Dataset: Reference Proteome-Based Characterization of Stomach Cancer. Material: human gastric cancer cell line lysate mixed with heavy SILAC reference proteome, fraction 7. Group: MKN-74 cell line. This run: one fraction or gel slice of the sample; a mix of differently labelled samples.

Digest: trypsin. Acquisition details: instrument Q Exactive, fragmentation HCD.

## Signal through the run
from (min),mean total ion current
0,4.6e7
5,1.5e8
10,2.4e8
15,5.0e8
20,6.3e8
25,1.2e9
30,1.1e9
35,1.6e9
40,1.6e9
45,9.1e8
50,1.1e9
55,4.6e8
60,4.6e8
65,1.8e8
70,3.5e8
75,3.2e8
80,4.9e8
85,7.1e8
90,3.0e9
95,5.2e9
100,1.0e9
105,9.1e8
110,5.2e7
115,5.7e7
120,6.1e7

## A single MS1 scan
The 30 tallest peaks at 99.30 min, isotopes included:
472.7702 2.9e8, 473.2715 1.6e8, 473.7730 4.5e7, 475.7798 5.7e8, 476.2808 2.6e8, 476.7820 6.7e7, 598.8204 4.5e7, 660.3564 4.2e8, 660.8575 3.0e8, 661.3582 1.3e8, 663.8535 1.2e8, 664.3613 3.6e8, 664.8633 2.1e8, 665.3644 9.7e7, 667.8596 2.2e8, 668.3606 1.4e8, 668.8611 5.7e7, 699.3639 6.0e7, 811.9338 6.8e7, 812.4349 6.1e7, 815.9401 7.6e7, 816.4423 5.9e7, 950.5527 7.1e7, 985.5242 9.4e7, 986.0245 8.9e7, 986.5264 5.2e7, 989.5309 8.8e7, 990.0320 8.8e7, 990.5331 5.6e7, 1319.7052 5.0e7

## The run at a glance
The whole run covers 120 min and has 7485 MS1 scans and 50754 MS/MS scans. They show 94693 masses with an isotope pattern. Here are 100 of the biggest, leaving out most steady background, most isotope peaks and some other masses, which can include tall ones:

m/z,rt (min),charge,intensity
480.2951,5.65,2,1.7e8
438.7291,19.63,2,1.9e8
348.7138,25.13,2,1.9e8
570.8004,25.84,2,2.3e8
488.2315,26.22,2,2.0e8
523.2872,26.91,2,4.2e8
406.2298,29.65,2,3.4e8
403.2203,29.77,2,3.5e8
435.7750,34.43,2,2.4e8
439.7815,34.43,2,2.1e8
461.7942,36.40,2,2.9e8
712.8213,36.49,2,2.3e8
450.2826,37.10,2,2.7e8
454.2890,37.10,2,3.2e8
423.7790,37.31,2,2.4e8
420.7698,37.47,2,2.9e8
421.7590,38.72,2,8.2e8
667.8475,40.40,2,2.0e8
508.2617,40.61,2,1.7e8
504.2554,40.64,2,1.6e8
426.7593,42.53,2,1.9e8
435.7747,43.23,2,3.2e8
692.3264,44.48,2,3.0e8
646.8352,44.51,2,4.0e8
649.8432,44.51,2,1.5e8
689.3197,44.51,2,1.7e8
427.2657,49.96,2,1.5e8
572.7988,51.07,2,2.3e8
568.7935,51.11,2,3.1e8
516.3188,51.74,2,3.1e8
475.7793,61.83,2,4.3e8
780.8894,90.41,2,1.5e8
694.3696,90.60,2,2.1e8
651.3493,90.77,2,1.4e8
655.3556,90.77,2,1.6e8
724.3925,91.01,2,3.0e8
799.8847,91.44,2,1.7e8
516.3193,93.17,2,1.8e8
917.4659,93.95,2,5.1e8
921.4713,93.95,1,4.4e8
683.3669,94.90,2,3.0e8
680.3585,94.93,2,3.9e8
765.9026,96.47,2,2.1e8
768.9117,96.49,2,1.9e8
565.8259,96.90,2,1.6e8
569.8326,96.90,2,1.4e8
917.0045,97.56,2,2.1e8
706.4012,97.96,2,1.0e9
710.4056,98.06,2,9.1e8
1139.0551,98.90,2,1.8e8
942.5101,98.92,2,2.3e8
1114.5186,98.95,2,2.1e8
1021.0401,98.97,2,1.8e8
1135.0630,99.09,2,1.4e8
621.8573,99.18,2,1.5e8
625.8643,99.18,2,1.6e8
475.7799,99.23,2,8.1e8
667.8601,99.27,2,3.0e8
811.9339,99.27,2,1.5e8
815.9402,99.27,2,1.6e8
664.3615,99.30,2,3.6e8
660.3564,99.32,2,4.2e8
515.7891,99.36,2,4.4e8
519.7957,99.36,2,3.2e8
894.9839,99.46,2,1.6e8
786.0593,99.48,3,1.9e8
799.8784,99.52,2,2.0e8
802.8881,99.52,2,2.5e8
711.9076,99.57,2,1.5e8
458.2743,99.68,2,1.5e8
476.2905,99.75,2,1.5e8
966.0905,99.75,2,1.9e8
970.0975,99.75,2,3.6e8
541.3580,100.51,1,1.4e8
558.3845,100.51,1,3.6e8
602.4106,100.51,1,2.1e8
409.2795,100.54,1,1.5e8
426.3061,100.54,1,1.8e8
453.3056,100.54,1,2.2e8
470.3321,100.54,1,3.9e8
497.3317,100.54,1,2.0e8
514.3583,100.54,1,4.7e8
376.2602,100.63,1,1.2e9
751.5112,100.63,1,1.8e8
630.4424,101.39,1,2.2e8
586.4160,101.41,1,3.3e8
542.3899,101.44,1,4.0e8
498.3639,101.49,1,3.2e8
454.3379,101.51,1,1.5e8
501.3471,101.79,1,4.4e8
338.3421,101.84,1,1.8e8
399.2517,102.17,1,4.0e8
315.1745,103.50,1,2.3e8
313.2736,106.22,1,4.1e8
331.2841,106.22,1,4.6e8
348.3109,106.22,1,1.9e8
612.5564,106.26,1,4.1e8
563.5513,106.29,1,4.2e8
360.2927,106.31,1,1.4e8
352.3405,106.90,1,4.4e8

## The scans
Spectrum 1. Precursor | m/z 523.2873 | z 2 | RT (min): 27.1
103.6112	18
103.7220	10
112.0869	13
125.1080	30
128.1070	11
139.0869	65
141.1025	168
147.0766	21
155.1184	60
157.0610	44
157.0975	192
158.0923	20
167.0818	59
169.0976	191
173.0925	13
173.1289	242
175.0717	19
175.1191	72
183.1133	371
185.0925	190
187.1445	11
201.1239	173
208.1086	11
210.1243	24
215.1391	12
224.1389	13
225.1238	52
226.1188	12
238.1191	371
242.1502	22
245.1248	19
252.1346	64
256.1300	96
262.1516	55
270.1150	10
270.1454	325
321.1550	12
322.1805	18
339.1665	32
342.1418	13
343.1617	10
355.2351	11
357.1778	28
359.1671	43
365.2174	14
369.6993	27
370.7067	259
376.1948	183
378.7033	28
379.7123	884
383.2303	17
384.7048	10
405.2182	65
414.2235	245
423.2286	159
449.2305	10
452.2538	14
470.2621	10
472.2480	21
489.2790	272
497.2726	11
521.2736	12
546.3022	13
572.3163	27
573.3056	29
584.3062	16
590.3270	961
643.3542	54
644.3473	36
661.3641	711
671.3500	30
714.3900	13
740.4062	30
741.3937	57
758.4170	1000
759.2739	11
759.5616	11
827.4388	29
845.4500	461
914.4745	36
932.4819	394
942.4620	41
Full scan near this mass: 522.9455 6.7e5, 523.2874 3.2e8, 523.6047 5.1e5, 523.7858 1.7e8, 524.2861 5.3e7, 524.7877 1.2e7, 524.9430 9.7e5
Annotated peaks:
ion	m/z
immonium R-NH3	112.0869
internal-PA-CO	141.1025
internal-SS-CO	147.0766
internal-SS-H2O	157.0610
internal-SP-CO	157.0975
y1-NH3	158.0923
internal-SP-H2O	167.0818
internal-PA	169.0976
internal-AT	173.0925
a2	173.1289
internal-SS	175.0717
y1	175.1191
b2-H2O	183.1133
internal-SP	185.0925
internal-TL-CO	187.1445
b2	201.1239
internal-TL	215.1391
internal-SPA-H2O	238.1191
y2-NH3	245.1248
internal-SPA	256.1300
y2	262.1516
b3-H2O	270.1454
y6-H2O^2	322.1805
internal-SSPA	343.1617
internal-SPAT	357.1778
y3-NH3	359.1671
y7-H2O^2	370.7067
y3	376.1948
y7^2	379.7123
internal-PATL	383.2303
y8-H2O^2	414.2235
y8^2	423.2286
y4-NH3	472.2480
y4	489.2790
internal-PATLN	497.2726
y5-H2O	572.3163
y5-NH3	573.3056
internal-PATLNS	584.3062
y5	590.3270
y6-H2O	643.3542
y6	661.3641
y7-H2O	740.4062
y7-NH3	741.3937
y7	758.4170
y8-H2O	827.4388
y8	845.4500
y9-H2O	914.4745
y9	932.4819
Candidate peptides: {"LSSPATLNSR": "99%"}
From: Trypsin (P00761, Sus scrofa), a common contaminant

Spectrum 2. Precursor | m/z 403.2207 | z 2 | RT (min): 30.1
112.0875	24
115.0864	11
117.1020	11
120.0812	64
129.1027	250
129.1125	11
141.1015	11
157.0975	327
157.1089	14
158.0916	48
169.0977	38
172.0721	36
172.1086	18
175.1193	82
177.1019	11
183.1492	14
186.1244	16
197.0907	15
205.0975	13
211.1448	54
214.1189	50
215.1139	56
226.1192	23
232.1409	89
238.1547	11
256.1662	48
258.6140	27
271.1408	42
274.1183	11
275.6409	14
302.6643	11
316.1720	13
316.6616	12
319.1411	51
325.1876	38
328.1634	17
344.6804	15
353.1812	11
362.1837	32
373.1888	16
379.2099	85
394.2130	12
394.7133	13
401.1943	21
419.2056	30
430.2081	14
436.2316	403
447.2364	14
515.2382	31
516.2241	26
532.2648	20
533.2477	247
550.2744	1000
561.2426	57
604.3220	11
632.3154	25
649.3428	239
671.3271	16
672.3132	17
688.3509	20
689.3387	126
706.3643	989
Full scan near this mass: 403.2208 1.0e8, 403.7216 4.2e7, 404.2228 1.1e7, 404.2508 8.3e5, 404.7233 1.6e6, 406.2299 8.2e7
Annotated peaks:
ion	m/z
immonium R-NH3	112.0875
immonium F	120.0812
a2	129.1027
immonium R	129.1125
b2	157.0975
y1-H2O	157.1089
y1-NH3	158.0916
internal-NG	172.0721
y1	175.1193
internal-GF-CO	177.1019
internal-VN-CO	186.1244
internal-GF	205.0975
internal-VN	214.1189
y2-NH3	215.1139
y2	232.1409
b3-H2O	238.1547
b3	256.1662
internal-GVN	271.1408
y5^2	275.6409
y6-NH3^2	316.6616
internal-NGF	319.1411
internal-GVNG	328.1634
b4-NH3	353.1812
y3-NH3	362.1837
y3	379.2099
parent-H2O^2	394.2130
y4-NH3	419.2056
y4	436.2316
y5-NH3	533.2477
y5	550.2744
y6-NH3	632.3154
y6	649.3428
y7-NH3	689.3387
y7	706.3643
Candidate peptides: {"VGVNGFGR": "99%"}
From: Glyceraldehyde-3-phosphate dehydrogenase (GAPDH, P04406)

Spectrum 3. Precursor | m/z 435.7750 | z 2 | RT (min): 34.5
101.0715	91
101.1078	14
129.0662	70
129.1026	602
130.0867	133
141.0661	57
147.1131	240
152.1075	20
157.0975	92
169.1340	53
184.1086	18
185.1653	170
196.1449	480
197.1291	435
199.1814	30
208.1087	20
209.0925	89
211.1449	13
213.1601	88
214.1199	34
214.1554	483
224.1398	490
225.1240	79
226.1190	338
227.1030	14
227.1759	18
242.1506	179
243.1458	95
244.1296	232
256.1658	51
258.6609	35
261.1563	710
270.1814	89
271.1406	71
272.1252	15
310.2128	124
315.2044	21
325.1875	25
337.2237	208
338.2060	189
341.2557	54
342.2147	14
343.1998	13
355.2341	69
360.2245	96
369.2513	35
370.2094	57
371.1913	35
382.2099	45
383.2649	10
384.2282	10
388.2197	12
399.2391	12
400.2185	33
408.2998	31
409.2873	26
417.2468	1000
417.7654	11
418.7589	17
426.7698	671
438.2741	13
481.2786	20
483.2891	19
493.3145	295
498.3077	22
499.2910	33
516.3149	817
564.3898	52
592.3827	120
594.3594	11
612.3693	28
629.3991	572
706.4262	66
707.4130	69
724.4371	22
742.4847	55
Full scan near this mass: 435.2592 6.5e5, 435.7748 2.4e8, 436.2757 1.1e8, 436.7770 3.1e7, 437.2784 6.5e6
Annotated peaks:
ion	m/z
a1	101.0715
immonium K	101.1078
y1-H2O	129.1026
y1-NH3	130.0867
y1	147.1131
internal-VG	157.0975
internal-IV-CO	185.1653
internal-LI-CO	199.1814
internal-IV	213.1601
internal-VN	214.1199
a2	214.1554
b2-H2O	224.1398
b2-NH3	225.1240
internal-LI	227.1759
b2	242.1506
y2-H2O	243.1458
y2-NH3	244.1296
internal-VGV	256.1658
y5^2	258.6609
y2	261.1563
internal-IVG	270.1814
internal-GVN	271.1406
y6^2	315.2044
b3-H2O	337.2237
b3-NH3	338.2060
y3-H2O	342.2147
y3-NH3	343.1998
b3	355.2341
y3	360.2245
internal-IVGV	369.2513
internal-VGVN	370.2094
internal-LIVG	383.2649
y4-H2O	399.2391
y4-NH3	400.2185
y4	417.2468
parent-H2O^2	426.7698
b5-H2O	493.3145
y5-NH3	499.2910
y5	516.3149
b6-H2O	592.3827
y6-NH3	612.3693
y6	629.3991
b7-H2O	706.4262
b7-NH3	707.4130
b7	724.4371
y7	742.4847
Candidate peptides: {"QLIVGVNK": "95%"}
From: Elongation factor 1-alpha 1 (EEF1A1, P68104) (or a close relative)

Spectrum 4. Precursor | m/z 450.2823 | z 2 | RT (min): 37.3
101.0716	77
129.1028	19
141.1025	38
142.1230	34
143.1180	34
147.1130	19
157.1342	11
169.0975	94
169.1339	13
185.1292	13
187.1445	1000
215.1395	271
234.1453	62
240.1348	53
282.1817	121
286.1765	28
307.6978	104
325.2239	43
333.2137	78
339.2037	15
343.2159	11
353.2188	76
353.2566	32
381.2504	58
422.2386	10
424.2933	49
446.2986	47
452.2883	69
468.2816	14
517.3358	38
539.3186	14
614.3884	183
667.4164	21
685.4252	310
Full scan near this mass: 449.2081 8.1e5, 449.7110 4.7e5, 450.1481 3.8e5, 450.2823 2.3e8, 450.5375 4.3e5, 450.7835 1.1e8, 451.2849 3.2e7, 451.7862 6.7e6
Annotated peaks:
ion	m/z
y1-H2O	129.1028
internal-AP-CO	141.1025
y1	147.1130
internal-IA-CO	157.1342
internal-AP	169.0975
internal-IA	185.1292
a2	187.1445
b2	215.1395
y2	234.1453
internal-APA	240.1348
internal-IAP	282.1817
b3	286.1765
y6^2	307.6978
y3	333.2137
y7^2	343.2159
internal-IAPA	353.2188
internal-PALV	381.2504
y4	446.2986
internal-PALVS	468.2816
y5	517.3358
y6	614.3884
y7-H2O	667.4164
y7	685.4252
Candidate peptides: {"TIAPALVSK": "99%"}
From: Alpha-enolase (ENO1, P06733)

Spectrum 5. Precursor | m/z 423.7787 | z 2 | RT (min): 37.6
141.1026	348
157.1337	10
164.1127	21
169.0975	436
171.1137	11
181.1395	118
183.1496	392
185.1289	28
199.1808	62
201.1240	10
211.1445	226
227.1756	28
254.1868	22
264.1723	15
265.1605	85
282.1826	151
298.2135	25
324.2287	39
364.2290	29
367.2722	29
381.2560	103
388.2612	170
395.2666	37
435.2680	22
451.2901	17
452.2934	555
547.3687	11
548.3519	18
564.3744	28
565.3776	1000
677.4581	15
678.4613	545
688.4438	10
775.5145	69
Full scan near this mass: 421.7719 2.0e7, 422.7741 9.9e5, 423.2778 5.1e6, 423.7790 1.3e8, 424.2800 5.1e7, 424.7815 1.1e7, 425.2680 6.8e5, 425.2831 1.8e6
Annotated peaks:
ion	m/z
a2	141.1026
internal-IA-CO	157.1337
y1-NH3	164.1127
b2	169.0975
internal-AV	171.1137
y1	181.1395
internal-PI-CO	183.1496
internal-IA	185.1289
internal-II-CO	199.1808
internal-VT	201.1240
internal-PI	211.1445
internal-II	227.1756
a3	254.1868
b3-H2O	264.1723
y2-NH3	265.1605
b3	282.1826
internal-IIA	298.2135
internal-PII	324.2287
y3-NH3	364.2290
a4	367.2722
y3	381.2560
y7^2	388.2612
b4	395.2666
y4-NH3	435.2680
y4	452.2934
y5-NH3	548.3519
b6	565.3776
y6	678.4613
y7	775.5145
Candidate peptides: {"APIIAVTR[Label:13C(6)]": "99%"}
From: Pyruvate kinase PKM (PKM, P14618)

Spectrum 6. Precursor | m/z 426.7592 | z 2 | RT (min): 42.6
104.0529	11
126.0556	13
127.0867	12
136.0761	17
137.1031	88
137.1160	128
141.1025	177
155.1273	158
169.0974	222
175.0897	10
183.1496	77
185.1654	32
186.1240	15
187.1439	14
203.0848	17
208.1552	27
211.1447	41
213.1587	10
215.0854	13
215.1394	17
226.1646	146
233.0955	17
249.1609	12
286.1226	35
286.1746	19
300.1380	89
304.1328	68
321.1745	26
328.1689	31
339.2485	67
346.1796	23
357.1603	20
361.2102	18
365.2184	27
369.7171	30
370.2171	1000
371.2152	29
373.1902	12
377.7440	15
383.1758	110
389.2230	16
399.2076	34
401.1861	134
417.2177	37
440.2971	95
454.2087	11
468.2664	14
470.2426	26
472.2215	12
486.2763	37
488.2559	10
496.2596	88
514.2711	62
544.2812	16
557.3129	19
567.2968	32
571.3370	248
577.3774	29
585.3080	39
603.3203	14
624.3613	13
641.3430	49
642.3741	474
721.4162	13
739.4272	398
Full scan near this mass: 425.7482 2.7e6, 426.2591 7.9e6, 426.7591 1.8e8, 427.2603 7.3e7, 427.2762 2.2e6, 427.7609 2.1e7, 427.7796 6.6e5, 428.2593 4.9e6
Annotated peaks:
ion	m/z
immonium M	104.0529
y1-H2O	137.1160
internal-PA-CO	141.1025
y1	155.1273
internal-PA	169.0974
internal-AM-CO	175.0897
a2	183.1496
internal-TI-CO	187.1439
internal-AM	203.0848
y2-H2O	208.1552
b2	211.1447
internal-MT-H2O	215.0854
internal-TI	215.1394
y2	226.1646
internal-MT	233.0955
internal-AMT-H2O	286.1226
y5^2	286.1746
internal-PAM	300.1380
internal-AMT	304.1328
internal-MTI-H2O	328.1689
y3	339.2485
internal-MTI	346.1796
y7-H2O^2	361.2102
y7^2	370.2171
internal-PAMT	401.1861
internal-AMTI	417.2177
y4	440.2971
a5	486.2763
b5-H2O	496.2596
b5	514.2711
y5	571.3370
internal-PAMTIA	585.3080
y6-H2O	624.3613
y6	642.3741
y7-H2O	721.4162
y7	739.4272
Candidate peptides: {"IPAMTIAK[Label:13C(6)15N(2)]": "99%"}
From: 60 kDa heat shock protein, mitochondrial (HSPD1, P10809)

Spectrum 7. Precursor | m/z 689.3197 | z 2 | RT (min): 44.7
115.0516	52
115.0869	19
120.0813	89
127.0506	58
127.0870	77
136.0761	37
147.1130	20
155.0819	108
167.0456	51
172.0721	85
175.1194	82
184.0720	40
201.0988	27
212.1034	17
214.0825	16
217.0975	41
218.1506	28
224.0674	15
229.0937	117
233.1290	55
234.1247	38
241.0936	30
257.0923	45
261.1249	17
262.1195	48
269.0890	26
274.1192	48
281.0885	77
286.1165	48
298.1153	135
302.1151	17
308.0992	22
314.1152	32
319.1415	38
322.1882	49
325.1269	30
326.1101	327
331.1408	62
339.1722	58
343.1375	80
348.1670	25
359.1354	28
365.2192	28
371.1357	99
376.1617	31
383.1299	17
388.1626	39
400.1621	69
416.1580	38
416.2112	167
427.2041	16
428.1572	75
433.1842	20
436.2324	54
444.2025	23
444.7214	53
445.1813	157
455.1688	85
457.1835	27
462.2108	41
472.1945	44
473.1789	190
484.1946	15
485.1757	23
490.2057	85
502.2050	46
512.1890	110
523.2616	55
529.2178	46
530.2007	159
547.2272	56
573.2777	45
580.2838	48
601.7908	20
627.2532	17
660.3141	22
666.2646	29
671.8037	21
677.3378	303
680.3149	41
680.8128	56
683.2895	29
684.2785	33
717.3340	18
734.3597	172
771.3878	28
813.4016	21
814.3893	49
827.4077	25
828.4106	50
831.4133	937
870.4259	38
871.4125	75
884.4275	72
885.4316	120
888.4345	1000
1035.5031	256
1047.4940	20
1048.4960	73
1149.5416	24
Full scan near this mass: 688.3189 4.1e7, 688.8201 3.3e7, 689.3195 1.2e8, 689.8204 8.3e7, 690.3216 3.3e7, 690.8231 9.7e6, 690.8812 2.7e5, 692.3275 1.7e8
Annotated peaks:
ion	m/z
b2	115.0516
immonium F	120.0813
internal-GP-CO	127.0870
internal-GP	155.0819
b3	172.0721
y1	175.1194
a4	201.0988
internal-GPG	212.1034
b4	229.0937
internal-NF-CO	234.1247
internal-NF	262.1195
internal-GGGN	286.1165
internal-GNF	319.1415
y2	322.1882
b5-H2O	325.1269
b5-NH3	326.1101
b5	343.1375
internal-GGNF	376.1617
y8^2	416.2112
y3	436.2324
y9^2	444.7214
a6	462.2108
b6-H2O	472.1945
b6-NH3	473.1789
b6	490.2057
y4	523.2616
b7-H2O	529.2178
b7-NH3	530.2007
b7	547.2272
y5	580.2838
b8-NH3	627.2532
y6-NH3	660.3141
y6	677.3378
parent-H2O^2	680.3149
parent-NH3^2	680.8128
b9-H2O	683.2895
b9-NH3	684.2785
y7-NH3	717.3340
y7	734.3597
y8-H2O	813.4016
y8-NH3	814.3893
y8	831.4133
y9-H2O	870.4259
y9-NH3	871.4125
y9	888.4345
y10	1035.5031
y11	1149.5416
Candidate peptides: {"GGGGNFGPGPGSNFR": "99%"}
From: Heterogeneous nuclear ribonucleoproteins A2/B1 (HNRNPA2B1, P22626)

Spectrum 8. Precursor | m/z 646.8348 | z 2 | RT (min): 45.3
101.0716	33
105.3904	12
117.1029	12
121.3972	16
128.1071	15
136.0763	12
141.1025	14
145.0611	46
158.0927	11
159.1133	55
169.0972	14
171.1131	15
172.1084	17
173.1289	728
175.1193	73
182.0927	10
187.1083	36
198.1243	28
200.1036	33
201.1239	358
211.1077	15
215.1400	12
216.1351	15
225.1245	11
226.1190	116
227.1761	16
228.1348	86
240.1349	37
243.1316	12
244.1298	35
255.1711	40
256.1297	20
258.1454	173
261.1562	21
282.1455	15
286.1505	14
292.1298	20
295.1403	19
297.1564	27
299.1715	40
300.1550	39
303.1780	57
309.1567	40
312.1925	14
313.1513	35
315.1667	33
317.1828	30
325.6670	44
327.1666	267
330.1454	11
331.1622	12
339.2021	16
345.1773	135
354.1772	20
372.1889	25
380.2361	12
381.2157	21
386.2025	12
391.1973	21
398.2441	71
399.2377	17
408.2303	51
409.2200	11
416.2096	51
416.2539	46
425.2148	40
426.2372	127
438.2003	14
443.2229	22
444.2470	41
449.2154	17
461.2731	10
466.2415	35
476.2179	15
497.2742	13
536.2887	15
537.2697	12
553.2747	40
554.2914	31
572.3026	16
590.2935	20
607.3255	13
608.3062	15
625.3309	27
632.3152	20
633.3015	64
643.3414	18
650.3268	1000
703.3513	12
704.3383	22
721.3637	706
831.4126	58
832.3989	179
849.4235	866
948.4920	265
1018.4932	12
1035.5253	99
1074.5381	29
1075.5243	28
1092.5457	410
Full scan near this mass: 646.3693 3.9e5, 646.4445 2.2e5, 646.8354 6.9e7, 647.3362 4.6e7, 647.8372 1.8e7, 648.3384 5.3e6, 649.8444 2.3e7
Annotated peaks:
ion	m/z
immonium Q	101.0716
immonium Y	136.0763
internal-AP-CO	141.1025
internal-GS	145.0611
y1-NH3	158.0927
internal-SV-CO	159.1133
internal-AP	169.0972
internal-LG	171.1131
internal-QA-CO	172.1084
a2	173.1289
y1	175.1193
internal-SV	187.1083
internal-QA	200.1036
b2	201.1239
internal-GSV-H2O	226.1190
internal-VQ	228.1348
b3-H2O	240.1349
internal-GSV	244.1298
internal-APS	256.1297
b3	258.1454
y3-NH3	286.1505
internal-YGA	292.1298
internal-QAP	297.1564
internal-VQA	299.1715
y3	303.1780
internal-SVQ	315.1667
a4	317.1828
y6^2	325.6670
b4-H2O	327.1666
b4	345.1773
internal-GSVQ	372.1889
internal-SVQA	386.2025
y8-H2O^2	416.2096
a5	416.2539
y8^2	425.2148
b5-H2O	426.2372
b5	444.2470
y4-NH3	449.2154
y4	466.2415
internal-PSYGA	476.2179
y5	553.2747
b6-H2O	554.2914
b6	572.3026
b7-H2O	625.3309
y6-H2O	632.3152
y6-NH3	633.3015
b7	643.3414
y6	650.3268
y7-H2O	703.3513
y7-NH3	704.3383
y7	721.3637
y8-H2O	831.4126
y8-NH3	832.3989
y8	849.4235
y9	948.4920
y10-NH3	1018.4932
y10	1035.5253
y11-H2O	1074.5381
y11-NH3	1075.5243
y11	1092.5457
Candidate peptides: {"SLGSVQAPSYGAR": "99%"}
From: Keratin, type I cytoskeletal 18 (KRT18, P05783) (or a close relative)

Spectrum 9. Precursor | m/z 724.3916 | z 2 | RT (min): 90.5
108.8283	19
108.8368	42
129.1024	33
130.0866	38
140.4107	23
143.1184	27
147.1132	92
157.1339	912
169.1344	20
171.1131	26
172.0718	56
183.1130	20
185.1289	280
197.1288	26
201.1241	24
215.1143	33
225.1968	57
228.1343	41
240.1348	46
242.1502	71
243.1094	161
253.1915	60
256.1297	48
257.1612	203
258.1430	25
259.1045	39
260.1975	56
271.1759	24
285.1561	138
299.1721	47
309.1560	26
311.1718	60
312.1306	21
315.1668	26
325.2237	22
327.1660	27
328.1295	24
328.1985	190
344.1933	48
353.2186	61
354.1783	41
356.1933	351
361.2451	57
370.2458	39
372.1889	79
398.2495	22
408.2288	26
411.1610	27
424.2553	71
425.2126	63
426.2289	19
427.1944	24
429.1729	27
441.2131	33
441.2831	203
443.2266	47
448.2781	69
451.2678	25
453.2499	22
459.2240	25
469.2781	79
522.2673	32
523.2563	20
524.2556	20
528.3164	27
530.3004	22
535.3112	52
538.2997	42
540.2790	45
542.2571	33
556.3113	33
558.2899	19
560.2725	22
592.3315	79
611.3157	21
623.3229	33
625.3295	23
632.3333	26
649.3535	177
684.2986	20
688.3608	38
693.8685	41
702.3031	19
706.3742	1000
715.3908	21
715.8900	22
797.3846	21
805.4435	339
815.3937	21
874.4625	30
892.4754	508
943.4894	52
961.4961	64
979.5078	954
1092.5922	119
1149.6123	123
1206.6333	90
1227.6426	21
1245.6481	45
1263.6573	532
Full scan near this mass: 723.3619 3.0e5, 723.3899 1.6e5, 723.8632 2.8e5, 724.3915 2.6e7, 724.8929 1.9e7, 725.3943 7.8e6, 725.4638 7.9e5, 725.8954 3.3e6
Annotated peaks:
ion	m/z
y1-H2O	129.1024
y1-NH3	130.0866
internal-IG-CO	143.1184
y1	147.1132
a2	157.1339
internal-IG	171.1131
internal-GGG	172.0718
internal-LS-H2O	183.1130
b2	185.1289
internal-LS	201.1241
internal-IGG	228.1343
internal-GLS-H2O	240.1348
b3	242.1502
internal-GLS	258.1430
internal-GGGS	259.1045
y2	260.1975
a4	271.1759
internal-IGGG	285.1561
b4	299.1721
internal-GGLS	315.1668
a5	328.1985
b5	356.1933
y3	361.2451
a6	441.2831
y4	448.2781
b6-H2O	451.2678
b6	469.2781
a7	528.3164
y5	535.3112
b7-H2O	538.2997
b7	556.3113
y6	592.3315
y15-H2O^2	623.3229
b8-H2O	625.3295
y15^2	632.3333
y7	649.3535
y8-H2O	688.3608
y8	706.3742
parent-H2O^2	715.3908
parent-H2O^2 M+1	715.8900
y9	805.4435
y10-H2O	874.4625
y10	892.4754
y11-H2O	961.4961
y11	979.5078
y12	1092.5922
y13	1149.6123
y14	1206.6333
y15-H2O	1245.6481
y15	1263.6573
Candidate peptides: {"AIGGGLSSVGGGSSTIK": "99%"}
From: Keratin, type II cytoskeletal 6A (KRT6A, P02538) (or a close relative), a common contaminant

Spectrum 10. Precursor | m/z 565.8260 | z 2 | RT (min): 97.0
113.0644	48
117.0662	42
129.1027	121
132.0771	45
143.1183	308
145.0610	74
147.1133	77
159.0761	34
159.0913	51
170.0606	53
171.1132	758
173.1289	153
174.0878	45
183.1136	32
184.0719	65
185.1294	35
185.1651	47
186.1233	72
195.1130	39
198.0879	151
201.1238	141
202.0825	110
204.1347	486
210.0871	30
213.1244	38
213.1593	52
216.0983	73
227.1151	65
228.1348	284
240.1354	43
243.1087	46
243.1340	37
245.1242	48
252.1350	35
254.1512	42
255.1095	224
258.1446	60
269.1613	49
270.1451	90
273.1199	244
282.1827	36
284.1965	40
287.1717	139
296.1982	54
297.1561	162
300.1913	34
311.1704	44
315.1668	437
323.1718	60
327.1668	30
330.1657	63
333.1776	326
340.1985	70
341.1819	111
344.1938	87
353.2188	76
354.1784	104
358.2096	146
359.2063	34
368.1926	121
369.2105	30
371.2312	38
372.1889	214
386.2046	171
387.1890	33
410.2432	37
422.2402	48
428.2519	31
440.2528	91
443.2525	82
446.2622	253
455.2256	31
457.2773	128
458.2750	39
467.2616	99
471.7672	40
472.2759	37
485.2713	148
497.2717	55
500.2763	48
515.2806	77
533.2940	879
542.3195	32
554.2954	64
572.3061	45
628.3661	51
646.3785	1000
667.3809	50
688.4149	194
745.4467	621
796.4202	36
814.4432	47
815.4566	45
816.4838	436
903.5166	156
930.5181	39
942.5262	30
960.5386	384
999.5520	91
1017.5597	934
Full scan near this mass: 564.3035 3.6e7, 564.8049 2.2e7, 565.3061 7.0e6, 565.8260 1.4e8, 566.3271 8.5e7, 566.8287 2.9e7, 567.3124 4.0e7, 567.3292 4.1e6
Annotated peaks:
ion	m/z
internal-GS-CO	117.0662
y1-H2O	129.1027
a2	143.1183
internal-GS	145.0610
y1	147.1133
internal-SA	159.0761
b2	171.1132
internal-IS-CO	173.1289
internal-IS-H2O	183.1136
internal-GGS-H2O	184.0719
internal-VI-CO	185.1651
y2-H2O	186.1233
internal-GSA-H2O	198.0879
internal-IS	201.1238
internal-GGS	202.0825
y2	204.1347
internal-VI	213.1593
internal-GSA	216.0983
b3	228.1348
internal-SAV-H2O	240.1354
internal-LE	243.1340
internal-SAV	258.1446
internal-GGSA	273.1199
internal-VIS-H2O	282.1827
internal-AVI	284.1965
a4	287.1717
b4-H2O	297.1561
internal-VIS	300.1913
b4	315.1668
internal-SLE	330.1657
y3	333.1776
a5	358.2096
b5-H2O	368.1926
internal-SAVI	371.2312
b5	386.2046
internal-SLEG	387.1890
y4-H2O	428.2519
y9-H2O^2	443.2525
y4	446.2622
a6	457.2773
b6-H2O	467.2616
y10-H2O^2	471.7672
b6	485.2713
y11-H2O^2	500.2763
y5-H2O	515.2806
y5	533.2940
y6-H2O	628.3661
y6	646.3785
b8-H2O	667.3809
y7	745.4467
y8	816.4838
y9	903.5166
y10-H2O	942.5262
y10	960.5386
y11-H2O	999.5520
y11	1017.5597
Candidate peptides: {"LGGSAVISLEGK": "99%"}
From: Cofilin-1 (CFL1, P23528)

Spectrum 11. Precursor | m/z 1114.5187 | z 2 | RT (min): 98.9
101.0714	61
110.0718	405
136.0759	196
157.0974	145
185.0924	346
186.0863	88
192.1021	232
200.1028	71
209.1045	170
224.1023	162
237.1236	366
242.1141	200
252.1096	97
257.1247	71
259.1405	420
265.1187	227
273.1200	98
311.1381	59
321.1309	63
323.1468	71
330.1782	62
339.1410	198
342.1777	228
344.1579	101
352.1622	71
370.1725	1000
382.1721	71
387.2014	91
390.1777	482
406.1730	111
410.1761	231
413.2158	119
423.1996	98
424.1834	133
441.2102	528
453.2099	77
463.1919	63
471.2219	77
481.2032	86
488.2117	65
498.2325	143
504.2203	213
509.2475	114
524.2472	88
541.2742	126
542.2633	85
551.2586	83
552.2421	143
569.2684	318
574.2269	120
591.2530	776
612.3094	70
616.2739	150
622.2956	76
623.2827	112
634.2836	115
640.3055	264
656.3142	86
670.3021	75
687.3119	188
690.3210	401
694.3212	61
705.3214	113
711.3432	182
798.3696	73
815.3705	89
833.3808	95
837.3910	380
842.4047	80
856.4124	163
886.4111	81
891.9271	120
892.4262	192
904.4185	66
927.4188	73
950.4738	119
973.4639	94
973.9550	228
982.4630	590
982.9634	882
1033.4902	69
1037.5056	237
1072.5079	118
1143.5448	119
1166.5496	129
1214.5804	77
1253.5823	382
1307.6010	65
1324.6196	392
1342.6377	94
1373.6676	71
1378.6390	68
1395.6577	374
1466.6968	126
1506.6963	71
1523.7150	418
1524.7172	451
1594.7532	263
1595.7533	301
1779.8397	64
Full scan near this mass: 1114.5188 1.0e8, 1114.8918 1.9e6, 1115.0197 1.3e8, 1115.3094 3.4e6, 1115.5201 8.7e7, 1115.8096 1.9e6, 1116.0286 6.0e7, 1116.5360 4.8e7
Annotated peaks:
ion	m/z
immonium Q	101.0714
immonium H	110.0718
immonium Y	136.0759
internal-PS-CO	157.0974
internal-PS	185.0924
internal-GQ	186.0863
internal-QA	200.1028
internal-HA	209.1045
internal-PSG-H2O	224.1023
a2	237.1236
internal-PSG	242.1141
internal-NH	252.1096
internal-GQA	257.1247
b2	265.1187
internal-SGQ	273.1200
internal-SNH-H2O	321.1309
internal-NHA	323.1468
internal-SNH	339.1410
b3-H2O	344.1579
internal-PSGQ	370.1725
y3	390.1777
internal-SNHA	410.1761
internal-PSGQA	441.2102
b5-H2O	488.2117
internal-PSGQAG	498.2325
y4	504.2203
y5-NH3	574.2269
y5	591.2530
b6-H2O	616.2739
b6	634.2836
b7-H2O	687.3119
y6	690.3210
b7	705.3214
b9-H2O	815.3705
b9	833.3808
y7	837.3910
b10-H2O	886.4111
b10	904.4185
y8	950.4738
y20-H2O^2	973.4639
y20-NH3^2	973.9550
y20^2	982.4630
y20^2 M+1	982.9634
y9	1037.5056
y10	1166.5496
y11	1253.5823
y12-NH3	1307.6010
y12	1324.6196
y13-NH3	1378.6390
y13	1395.6577
y14	1466.6968
y15-NH3	1506.6963
y15	1523.7150
y15 M+1	1524.7172
y16	1594.7532
y16 M+1	1595.7533
y18	1779.8397
Candidate peptides: {"YTPSGQAGAAASESLFVSNHAY": "99%"}
From: Fructose-bisphosphate aldolase A (ALDOA, P04075)

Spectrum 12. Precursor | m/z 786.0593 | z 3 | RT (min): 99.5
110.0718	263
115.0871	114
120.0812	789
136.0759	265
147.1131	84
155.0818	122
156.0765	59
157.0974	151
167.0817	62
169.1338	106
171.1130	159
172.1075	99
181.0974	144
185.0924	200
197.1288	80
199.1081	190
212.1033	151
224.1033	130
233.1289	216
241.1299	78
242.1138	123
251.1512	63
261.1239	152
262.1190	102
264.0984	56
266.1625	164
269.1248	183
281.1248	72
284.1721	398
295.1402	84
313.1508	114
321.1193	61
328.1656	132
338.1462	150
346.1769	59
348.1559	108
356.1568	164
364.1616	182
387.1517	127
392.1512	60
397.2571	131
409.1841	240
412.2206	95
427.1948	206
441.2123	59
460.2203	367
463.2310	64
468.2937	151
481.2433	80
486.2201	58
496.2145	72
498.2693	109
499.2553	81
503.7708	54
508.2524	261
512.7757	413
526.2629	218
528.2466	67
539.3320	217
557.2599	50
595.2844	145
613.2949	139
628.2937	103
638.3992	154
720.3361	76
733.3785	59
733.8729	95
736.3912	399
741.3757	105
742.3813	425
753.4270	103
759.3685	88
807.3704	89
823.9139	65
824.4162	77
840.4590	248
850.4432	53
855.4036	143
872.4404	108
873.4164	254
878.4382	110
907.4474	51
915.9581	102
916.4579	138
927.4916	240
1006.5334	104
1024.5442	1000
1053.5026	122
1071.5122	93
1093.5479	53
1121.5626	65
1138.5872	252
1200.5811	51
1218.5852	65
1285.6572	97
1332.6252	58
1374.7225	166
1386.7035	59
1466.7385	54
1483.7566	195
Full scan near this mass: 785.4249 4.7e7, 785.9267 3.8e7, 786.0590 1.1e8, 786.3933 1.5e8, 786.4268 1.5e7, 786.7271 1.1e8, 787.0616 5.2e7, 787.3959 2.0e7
Annotated peaks:
ion	m/z
immonium H	110.0718
immonium F	120.0812
immonium Y	136.0759
y1	147.1131
internal-GP	155.0818
internal-SP-CO	157.0974
internal-SP-H2O	167.0817
internal-AV	171.1130
internal-PT-H2O	181.0974
internal-SP	185.0924
internal-PT	199.1081
b3	212.1033
internal-PGS-H2O	224.1033
internal-PY-CO	233.1289
a4	241.1299
internal-PGS	242.1138
internal-LH	251.1512
internal-PY	261.1239
internal-FN	262.1190
y2-H2O	266.1625
b4	269.1248
y2	284.1721
internal-PGSA	313.1508
internal-PTF-H2O	328.1656
b5-H2O	338.1462
internal-PTF	346.1769
internal-SPY	348.1559
b5	356.1568
internal-PSSD	387.1517
y3	397.2571
b6-H2O	409.1841
y8-NH3^2	412.2206
b6	427.1948
internal-PTFN	460.2203
y4	468.2937
internal-PSSDV	486.2201
a7	498.2693
internal-PGSAVS	499.2553
y10-H2O^2	503.7708
b7-H2O	508.2524
y10^2	512.7757
b7	526.2629
y5	539.3320
internal-PSSDVA	557.2599
b8-H2O	595.2844
b8	613.2949
y6	638.3992
internal-PYPTFN	720.3361
y14-H2O^2	733.3785
y14-NH3^2	733.8729
y14^2	742.3813
y7	753.4270
y15^2	823.9139
y15^2 M+1	824.4162
y8	840.4590
b10-H2O	855.4036
y16^2	872.4404
b10	873.4164
y17-NH3^2	907.4474
y17^2	915.9581
y17^2 M+1	916.4579
y9	927.4916
y10-H2O	1006.5334
y10	1024.5442
b12-H2O	1053.5026
b12	1071.5122
y22^2	1121.5626
y11	1138.5872
b13-H2O	1200.5811
b13	1218.5852
y12	1285.6572
b14	1332.6252
y13	1386.7035
y14-NH3	1466.7385
y14	1483.7566
Candidate peptides: {"GGPGSAVSPYPTFNPSSDVAALHK": "99%"}
From: Annexin A1 (ANXA1, P04083)

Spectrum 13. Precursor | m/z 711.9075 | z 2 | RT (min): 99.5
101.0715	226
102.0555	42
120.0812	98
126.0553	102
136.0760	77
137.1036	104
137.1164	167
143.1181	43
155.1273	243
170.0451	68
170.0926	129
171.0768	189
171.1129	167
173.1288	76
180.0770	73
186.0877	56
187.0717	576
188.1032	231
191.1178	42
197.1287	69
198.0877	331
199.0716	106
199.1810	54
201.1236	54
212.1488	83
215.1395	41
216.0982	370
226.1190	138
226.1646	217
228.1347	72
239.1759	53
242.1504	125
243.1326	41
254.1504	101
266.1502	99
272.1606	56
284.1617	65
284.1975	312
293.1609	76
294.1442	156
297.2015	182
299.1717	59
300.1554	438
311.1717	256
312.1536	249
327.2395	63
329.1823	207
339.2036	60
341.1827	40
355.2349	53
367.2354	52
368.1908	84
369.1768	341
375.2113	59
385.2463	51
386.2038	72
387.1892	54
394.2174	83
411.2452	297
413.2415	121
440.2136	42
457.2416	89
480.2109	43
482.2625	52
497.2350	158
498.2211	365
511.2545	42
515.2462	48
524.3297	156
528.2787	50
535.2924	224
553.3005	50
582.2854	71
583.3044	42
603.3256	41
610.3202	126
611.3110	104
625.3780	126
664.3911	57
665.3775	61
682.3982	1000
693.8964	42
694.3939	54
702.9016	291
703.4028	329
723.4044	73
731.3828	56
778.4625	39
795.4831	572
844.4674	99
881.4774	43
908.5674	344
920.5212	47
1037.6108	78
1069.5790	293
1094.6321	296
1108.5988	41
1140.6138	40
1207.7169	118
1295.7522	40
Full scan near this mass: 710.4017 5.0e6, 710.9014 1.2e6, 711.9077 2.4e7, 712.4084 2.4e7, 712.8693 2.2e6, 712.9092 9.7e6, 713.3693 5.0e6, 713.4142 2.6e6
Annotated peaks:
ion	m/z
a1	101.0715
immonium E	102.0555
y1-H2O	137.1164
internal-LG-CO	143.1181
y1	155.1273
internal-LG	171.1129
internal-SL-CO	173.1288
internal-NA	186.0877
internal-GE	187.0717
a2	188.1032
internal-TL-H2O	197.1287
b2-H2O	198.0877
b2-NH3	199.0716
internal-SL	201.1236
internal-TL	215.1395
b2	216.0982
y2	226.1646
internal-LN	228.1347
internal-EL	243.1326
internal-IGT-H2O	254.1504
internal-IGT	272.1606
internal-LIG	284.1975
y3	297.2015
internal-LNA	299.1717
internal-LGE	300.1554
b3-H2O	311.1717
b3-NH3	312.1536
b3	329.1823
b4-H2O	368.1908
b4-NH3	369.1768
internal-LIGT	385.2463
b4	386.2038
internal-SLGE	387.1892
y4-NH3	394.2174
y4	411.2452
internal-LGEL	413.2415
b5-H2O	497.2350
b5-NH3	498.2211
b5	515.2462
y5	524.3297
b6-H2O	610.3202
b6-NH3	611.3110
y6	625.3780
y7-H2O	664.3911
y7-NH3	665.3775
y7	682.3982
parent-H2O^2	702.9016
parent-H2O^2 M+1	703.4028
b7-H2O	723.4044
y8-NH3	778.4625
y8	795.4831
b9-H2O	881.4774
y9	908.5674
y10	1037.6108
y11	1094.6321
b11-H2O	1108.5988
y12	1207.7169
Candidate peptides: {"QSLGELIGTLNAAK[Label:13C(6)15N(2)]": "99%"}
From: Triosephosphate isomerase (TPI1, P60174)

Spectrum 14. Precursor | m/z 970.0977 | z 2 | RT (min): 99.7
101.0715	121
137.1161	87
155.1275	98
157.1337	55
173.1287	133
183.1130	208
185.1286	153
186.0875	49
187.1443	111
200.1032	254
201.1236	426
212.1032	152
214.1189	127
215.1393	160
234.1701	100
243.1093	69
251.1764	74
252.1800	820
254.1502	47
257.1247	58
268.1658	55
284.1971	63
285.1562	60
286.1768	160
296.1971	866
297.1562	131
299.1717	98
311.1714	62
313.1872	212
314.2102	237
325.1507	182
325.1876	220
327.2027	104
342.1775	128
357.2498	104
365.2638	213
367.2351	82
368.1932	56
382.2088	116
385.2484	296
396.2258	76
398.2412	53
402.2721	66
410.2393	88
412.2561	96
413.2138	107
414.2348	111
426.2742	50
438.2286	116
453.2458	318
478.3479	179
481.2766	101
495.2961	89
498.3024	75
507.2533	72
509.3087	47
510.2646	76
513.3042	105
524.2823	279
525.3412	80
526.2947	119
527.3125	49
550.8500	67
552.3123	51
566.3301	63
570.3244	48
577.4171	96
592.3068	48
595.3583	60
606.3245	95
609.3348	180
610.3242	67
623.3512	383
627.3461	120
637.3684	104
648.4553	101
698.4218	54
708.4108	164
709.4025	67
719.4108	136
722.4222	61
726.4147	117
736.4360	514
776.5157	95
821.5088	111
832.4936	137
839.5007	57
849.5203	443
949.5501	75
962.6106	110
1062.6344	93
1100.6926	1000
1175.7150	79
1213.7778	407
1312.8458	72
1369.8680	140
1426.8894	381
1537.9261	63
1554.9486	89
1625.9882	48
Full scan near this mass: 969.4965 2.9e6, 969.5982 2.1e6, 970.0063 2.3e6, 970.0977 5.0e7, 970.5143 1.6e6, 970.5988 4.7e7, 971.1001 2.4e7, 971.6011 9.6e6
Annotated peaks:
ion	m/z
immonium Q	101.0715
y1-H2O	137.1161
y1	155.1275
internal-IA-CO	157.1337
a2	173.1287
b2-H2O	183.1130
internal-IA	185.1286
internal-QG	186.0875
internal-TI-CO	187.1443
internal-AQ	200.1032
b2	201.1236
internal-PN	212.1032
internal-GGV	214.1189
internal-TI	215.1393
y2-H2O	234.1701
internal-QGG	243.1093
y2	252.1800
internal-AQG	257.1247
internal-TIA-H2O	268.1658
internal-AVL	284.1971
internal-TIA	286.1768
b3-H2O	296.1971
internal-QAV	299.1717
internal-IAQ	313.1872
b3	314.2102
internal-LPN	325.1876
internal-GGVL	327.2027
internal-QGGV	342.1775
a4	357.2498
y3	365.2638
b4-H2O	367.2351
b4	385.2484
internal-IQAV	412.2561
internal-TIAQ	414.2348
internal-PNIQ	453.2458
y4	478.3479
b5-H2O	495.2961
b5	513.3042
internal-PNIQA	524.2823
y10^2	550.8500
b6-H2O	552.3123
b6	570.3244
y5	577.4171
b7-H2O	609.3348
b7-NH3	610.3242
internal-PNIQAV	623.3512
b7	627.3461
y6	648.4553
a8	698.4218
b8-H2O	708.4108
b8	726.4147
y7	776.5157
b9	839.5007
y10	1100.6926
y11	1213.7778
y12	1312.8458
y13	1369.8680
y14	1426.8894
y15-NH3	1537.9261
y15	1554.9486
y16	1625.9882
Candidate peptides: {"VTIAQGGVLPNIQAVLLPK[Label:13C(6)15N(2)]": "99%"}
From: Histone H2AX (H2AX, P16104) (or a close relative)

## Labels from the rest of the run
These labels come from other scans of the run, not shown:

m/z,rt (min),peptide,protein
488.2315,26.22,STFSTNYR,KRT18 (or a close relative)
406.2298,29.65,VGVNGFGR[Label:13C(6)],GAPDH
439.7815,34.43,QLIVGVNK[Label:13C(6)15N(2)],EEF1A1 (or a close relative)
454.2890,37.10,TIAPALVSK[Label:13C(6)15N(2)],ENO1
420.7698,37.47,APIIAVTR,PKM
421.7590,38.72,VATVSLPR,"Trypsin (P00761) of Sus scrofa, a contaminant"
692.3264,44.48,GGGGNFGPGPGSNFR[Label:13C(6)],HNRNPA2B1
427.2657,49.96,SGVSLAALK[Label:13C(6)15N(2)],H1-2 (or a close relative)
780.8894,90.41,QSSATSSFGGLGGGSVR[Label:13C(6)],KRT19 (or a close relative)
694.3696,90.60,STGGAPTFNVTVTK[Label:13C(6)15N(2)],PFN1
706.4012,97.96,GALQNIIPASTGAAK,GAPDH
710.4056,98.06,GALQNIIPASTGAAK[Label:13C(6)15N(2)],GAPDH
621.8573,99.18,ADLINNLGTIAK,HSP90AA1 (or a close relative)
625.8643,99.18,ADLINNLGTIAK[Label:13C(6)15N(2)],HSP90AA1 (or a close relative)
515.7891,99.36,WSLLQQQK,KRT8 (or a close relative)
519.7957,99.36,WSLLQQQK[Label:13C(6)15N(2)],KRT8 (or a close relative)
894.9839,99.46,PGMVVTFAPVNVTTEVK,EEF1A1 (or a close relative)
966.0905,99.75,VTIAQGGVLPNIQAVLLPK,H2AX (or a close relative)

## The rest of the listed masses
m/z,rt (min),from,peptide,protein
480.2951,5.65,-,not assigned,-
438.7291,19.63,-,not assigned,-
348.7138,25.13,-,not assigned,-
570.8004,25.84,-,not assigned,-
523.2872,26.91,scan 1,LSSPATLNSR,"Trypsin (P00761) of Sus scrofa, a contaminant"
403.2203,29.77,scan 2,VGVNGFGR,GAPDH
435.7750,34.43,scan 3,QLIVGVNK,EEF1A1 (or a close relative)
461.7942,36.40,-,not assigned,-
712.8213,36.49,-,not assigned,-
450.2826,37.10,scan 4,TIAPALVSK,ENO1
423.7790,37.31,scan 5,APIIAVTR[Label:13C(6)],PKM
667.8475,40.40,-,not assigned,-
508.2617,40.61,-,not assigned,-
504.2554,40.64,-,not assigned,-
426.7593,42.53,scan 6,IPAMTIAK[Label:13C(6)15N(2)],HSPD1
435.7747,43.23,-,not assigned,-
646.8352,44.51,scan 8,SLGSVQAPSYGAR,KRT18 (or a close relative)
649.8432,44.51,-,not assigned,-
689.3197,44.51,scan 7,GGGGNFGPGPGSNFR,HNRNPA2B1
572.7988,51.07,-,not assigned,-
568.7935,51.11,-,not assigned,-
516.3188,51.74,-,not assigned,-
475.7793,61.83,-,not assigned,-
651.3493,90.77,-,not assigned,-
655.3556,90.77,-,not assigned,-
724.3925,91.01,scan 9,AIGGGLSSVGGGSSTIK,"KRT6A (or a close relative), a contaminant"
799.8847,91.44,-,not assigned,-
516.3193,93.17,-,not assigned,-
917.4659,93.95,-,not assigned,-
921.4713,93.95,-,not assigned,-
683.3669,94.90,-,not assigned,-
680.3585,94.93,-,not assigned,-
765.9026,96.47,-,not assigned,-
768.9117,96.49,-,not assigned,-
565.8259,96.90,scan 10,LGGSAVISLEGK,CFL1
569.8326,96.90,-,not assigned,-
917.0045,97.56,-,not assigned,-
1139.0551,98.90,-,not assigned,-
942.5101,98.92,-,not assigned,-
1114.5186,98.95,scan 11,YTPSGQAGAAASESLFVSNHAY,ALDOA
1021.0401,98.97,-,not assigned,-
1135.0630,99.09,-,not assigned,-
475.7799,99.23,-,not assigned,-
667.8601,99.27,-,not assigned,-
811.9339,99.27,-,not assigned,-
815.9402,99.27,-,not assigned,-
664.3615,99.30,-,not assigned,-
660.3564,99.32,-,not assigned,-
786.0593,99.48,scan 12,GGPGSAVSPYPTFNPSSDVAALHK,ANXA1
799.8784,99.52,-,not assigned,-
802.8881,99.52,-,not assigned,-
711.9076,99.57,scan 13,QSLGELIGTLNAAK[Label:13C(6)15N(2)],TPI1
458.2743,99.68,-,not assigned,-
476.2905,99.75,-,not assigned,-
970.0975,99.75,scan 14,VTIAQGGVLPNIQAVLLPK[Label:13C(6)15N(2)],H2AX (or a close relative)
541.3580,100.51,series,"likely an ethoxylated polymer, one of a series with steps of C2H4O",-
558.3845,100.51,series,"likely an ethoxylated polymer, one of a series with steps of C2H4O",-
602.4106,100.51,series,"likely an ethoxylated polymer, one of a series with steps of C2H4O",-
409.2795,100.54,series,"likely an ethoxylated polymer, one of a series with steps of C2H4O",-
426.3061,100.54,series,"likely an ethoxylated polymer, one of a series with steps of C2H4O",-
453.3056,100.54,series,"likely an ethoxylated polymer, one of a series with steps of C2H4O",-
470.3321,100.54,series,"likely an ethoxylated polymer, one of a series with steps of C2H4O",-
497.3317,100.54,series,"likely an ethoxylated polymer, one of a series with steps of C2H4O",-
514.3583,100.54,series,"likely an ethoxylated polymer, one of a series with steps of C2H4O",-
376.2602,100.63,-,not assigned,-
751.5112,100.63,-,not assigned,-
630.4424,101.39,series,"likely an ethoxylated polymer, one of a series with steps of C2H4O",-
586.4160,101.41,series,"likely an ethoxylated polymer, one of a series with steps of C2H4O",-
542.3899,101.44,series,"likely an ethoxylated polymer, one of a series with steps of C2H4O",-
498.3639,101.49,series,"likely an ethoxylated polymer, one of a series with steps of C2H4O",-
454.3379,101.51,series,"likely an ethoxylated polymer, one of a series with steps of C2H4O",-
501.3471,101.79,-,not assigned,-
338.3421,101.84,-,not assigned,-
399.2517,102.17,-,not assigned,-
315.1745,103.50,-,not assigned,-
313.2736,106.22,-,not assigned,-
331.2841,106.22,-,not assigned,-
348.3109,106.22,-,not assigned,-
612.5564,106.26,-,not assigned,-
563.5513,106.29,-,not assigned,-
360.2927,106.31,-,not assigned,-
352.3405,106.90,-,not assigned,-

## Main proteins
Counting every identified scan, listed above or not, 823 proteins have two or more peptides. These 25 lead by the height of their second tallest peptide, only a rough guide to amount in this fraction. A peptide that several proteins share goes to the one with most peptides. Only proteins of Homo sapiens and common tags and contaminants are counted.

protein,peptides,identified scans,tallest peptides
"Trypsin (P00761, Sus scrofa), a common contaminant",3,27,8.2e8 4.2e8 7.2e5
"Keratin, type I cytoskeletal 18 (KRT18, P05783)",27,305,4.0e8 3.6e8 2.0e8
"Histone H2AX (H2AX, P16104) (or a close relative)",4,16,4.3e8 3.6e8 3.2e7
"Glyceraldehyde-3-phosphate dehydrogenase (GAPDH, P04406)",15,139,1.0e9 3.5e8 1.4e8
"Elongation factor 1-alpha 1 (EEF1A1, P68104) (or a close relative)",9,69,3.8e8 3.2e8 2.4e8
"Keratin, type II cytoskeletal 8 (KRT8, P05787)",29,112,4.4e8 2.9e8 7.1e7
"Keratin, type II cytoskeletal 6A (KRT6A, P02538), a common contaminant",10,64,3.0e8 1.7e8 1.1e8
"Alpha-enolase (ENO1, P06733)",11,43,3.2e8 1.6e8 1.2e8
"Pyruvate kinase PKM (PKM, P14618)",13,85,2.9e8 1.3e8 6.6e7
"Annexin A1 (ANXA1, P04083)",7,21,1.9e8 1.0e8 4.4e7
"Fructose-bisphosphate aldolase A (ALDOA, P04075)",10,38,2.1e8 8.5e7 2.7e7
"Glutathione S-transferase P (GSTP1, P09211)",5,26,9.9e7 8.4e7 1.3e7
"Elongation factor 2 (EEF2, P13639)",12,64,9.2e7 8.2e7 5.9e7
"Histone H4 (H4C1, P62805)",3,17,1.4e8 8.1e7 5.0e6
"Alpha-actinin-4 (ACTN4, O43707)",8,25,7.9e7 7.6e7 1.6e7
"Profilin-1 (PFN1, P07737)",6,17,2.1e8 7.1e7 3.4e7
"Tubulin beta-4B chain (TUBB4B, P68371)",13,31,7.0e7 7.0e7 6.6e7
"60 kDa heat shock protein, mitochondrial (HSPD1, P10809)",12,52,1.9e8 6.9e7 4.6e7
"Keratin, type II cytoskeletal 5 (KRT5, P13647), a common contaminant",7,30,9.9e7 6.6e7 4.7e7
"Triosephosphate isomerase (TPI1, P60174)",3,7,1.5e8 6.6e7 5.2e5
"Actin, cytoplasmic 2 (ACTG1, P63261) (or a close relative)",13,81,1.4e8 6.1e7 3.7e7
"Transgelin-2 (TAGLN2, P37802)",5,63,7.8e7 5.8e7 3.2e7
"Large ribosomal subunit protein uL4 (RPL4, P36578)",9,22,6.2e7 5.5e7 4.3e7
"Keratin, type I cytoskeletal 19 (KRT19, P08727)",19,154,1.5e8 5.1e7 2.0e7
"Heterogeneous nuclear ribonucleoprotein K (HNRNPK, P61978)",7,33,7.3e7 5.0e7 2.8e7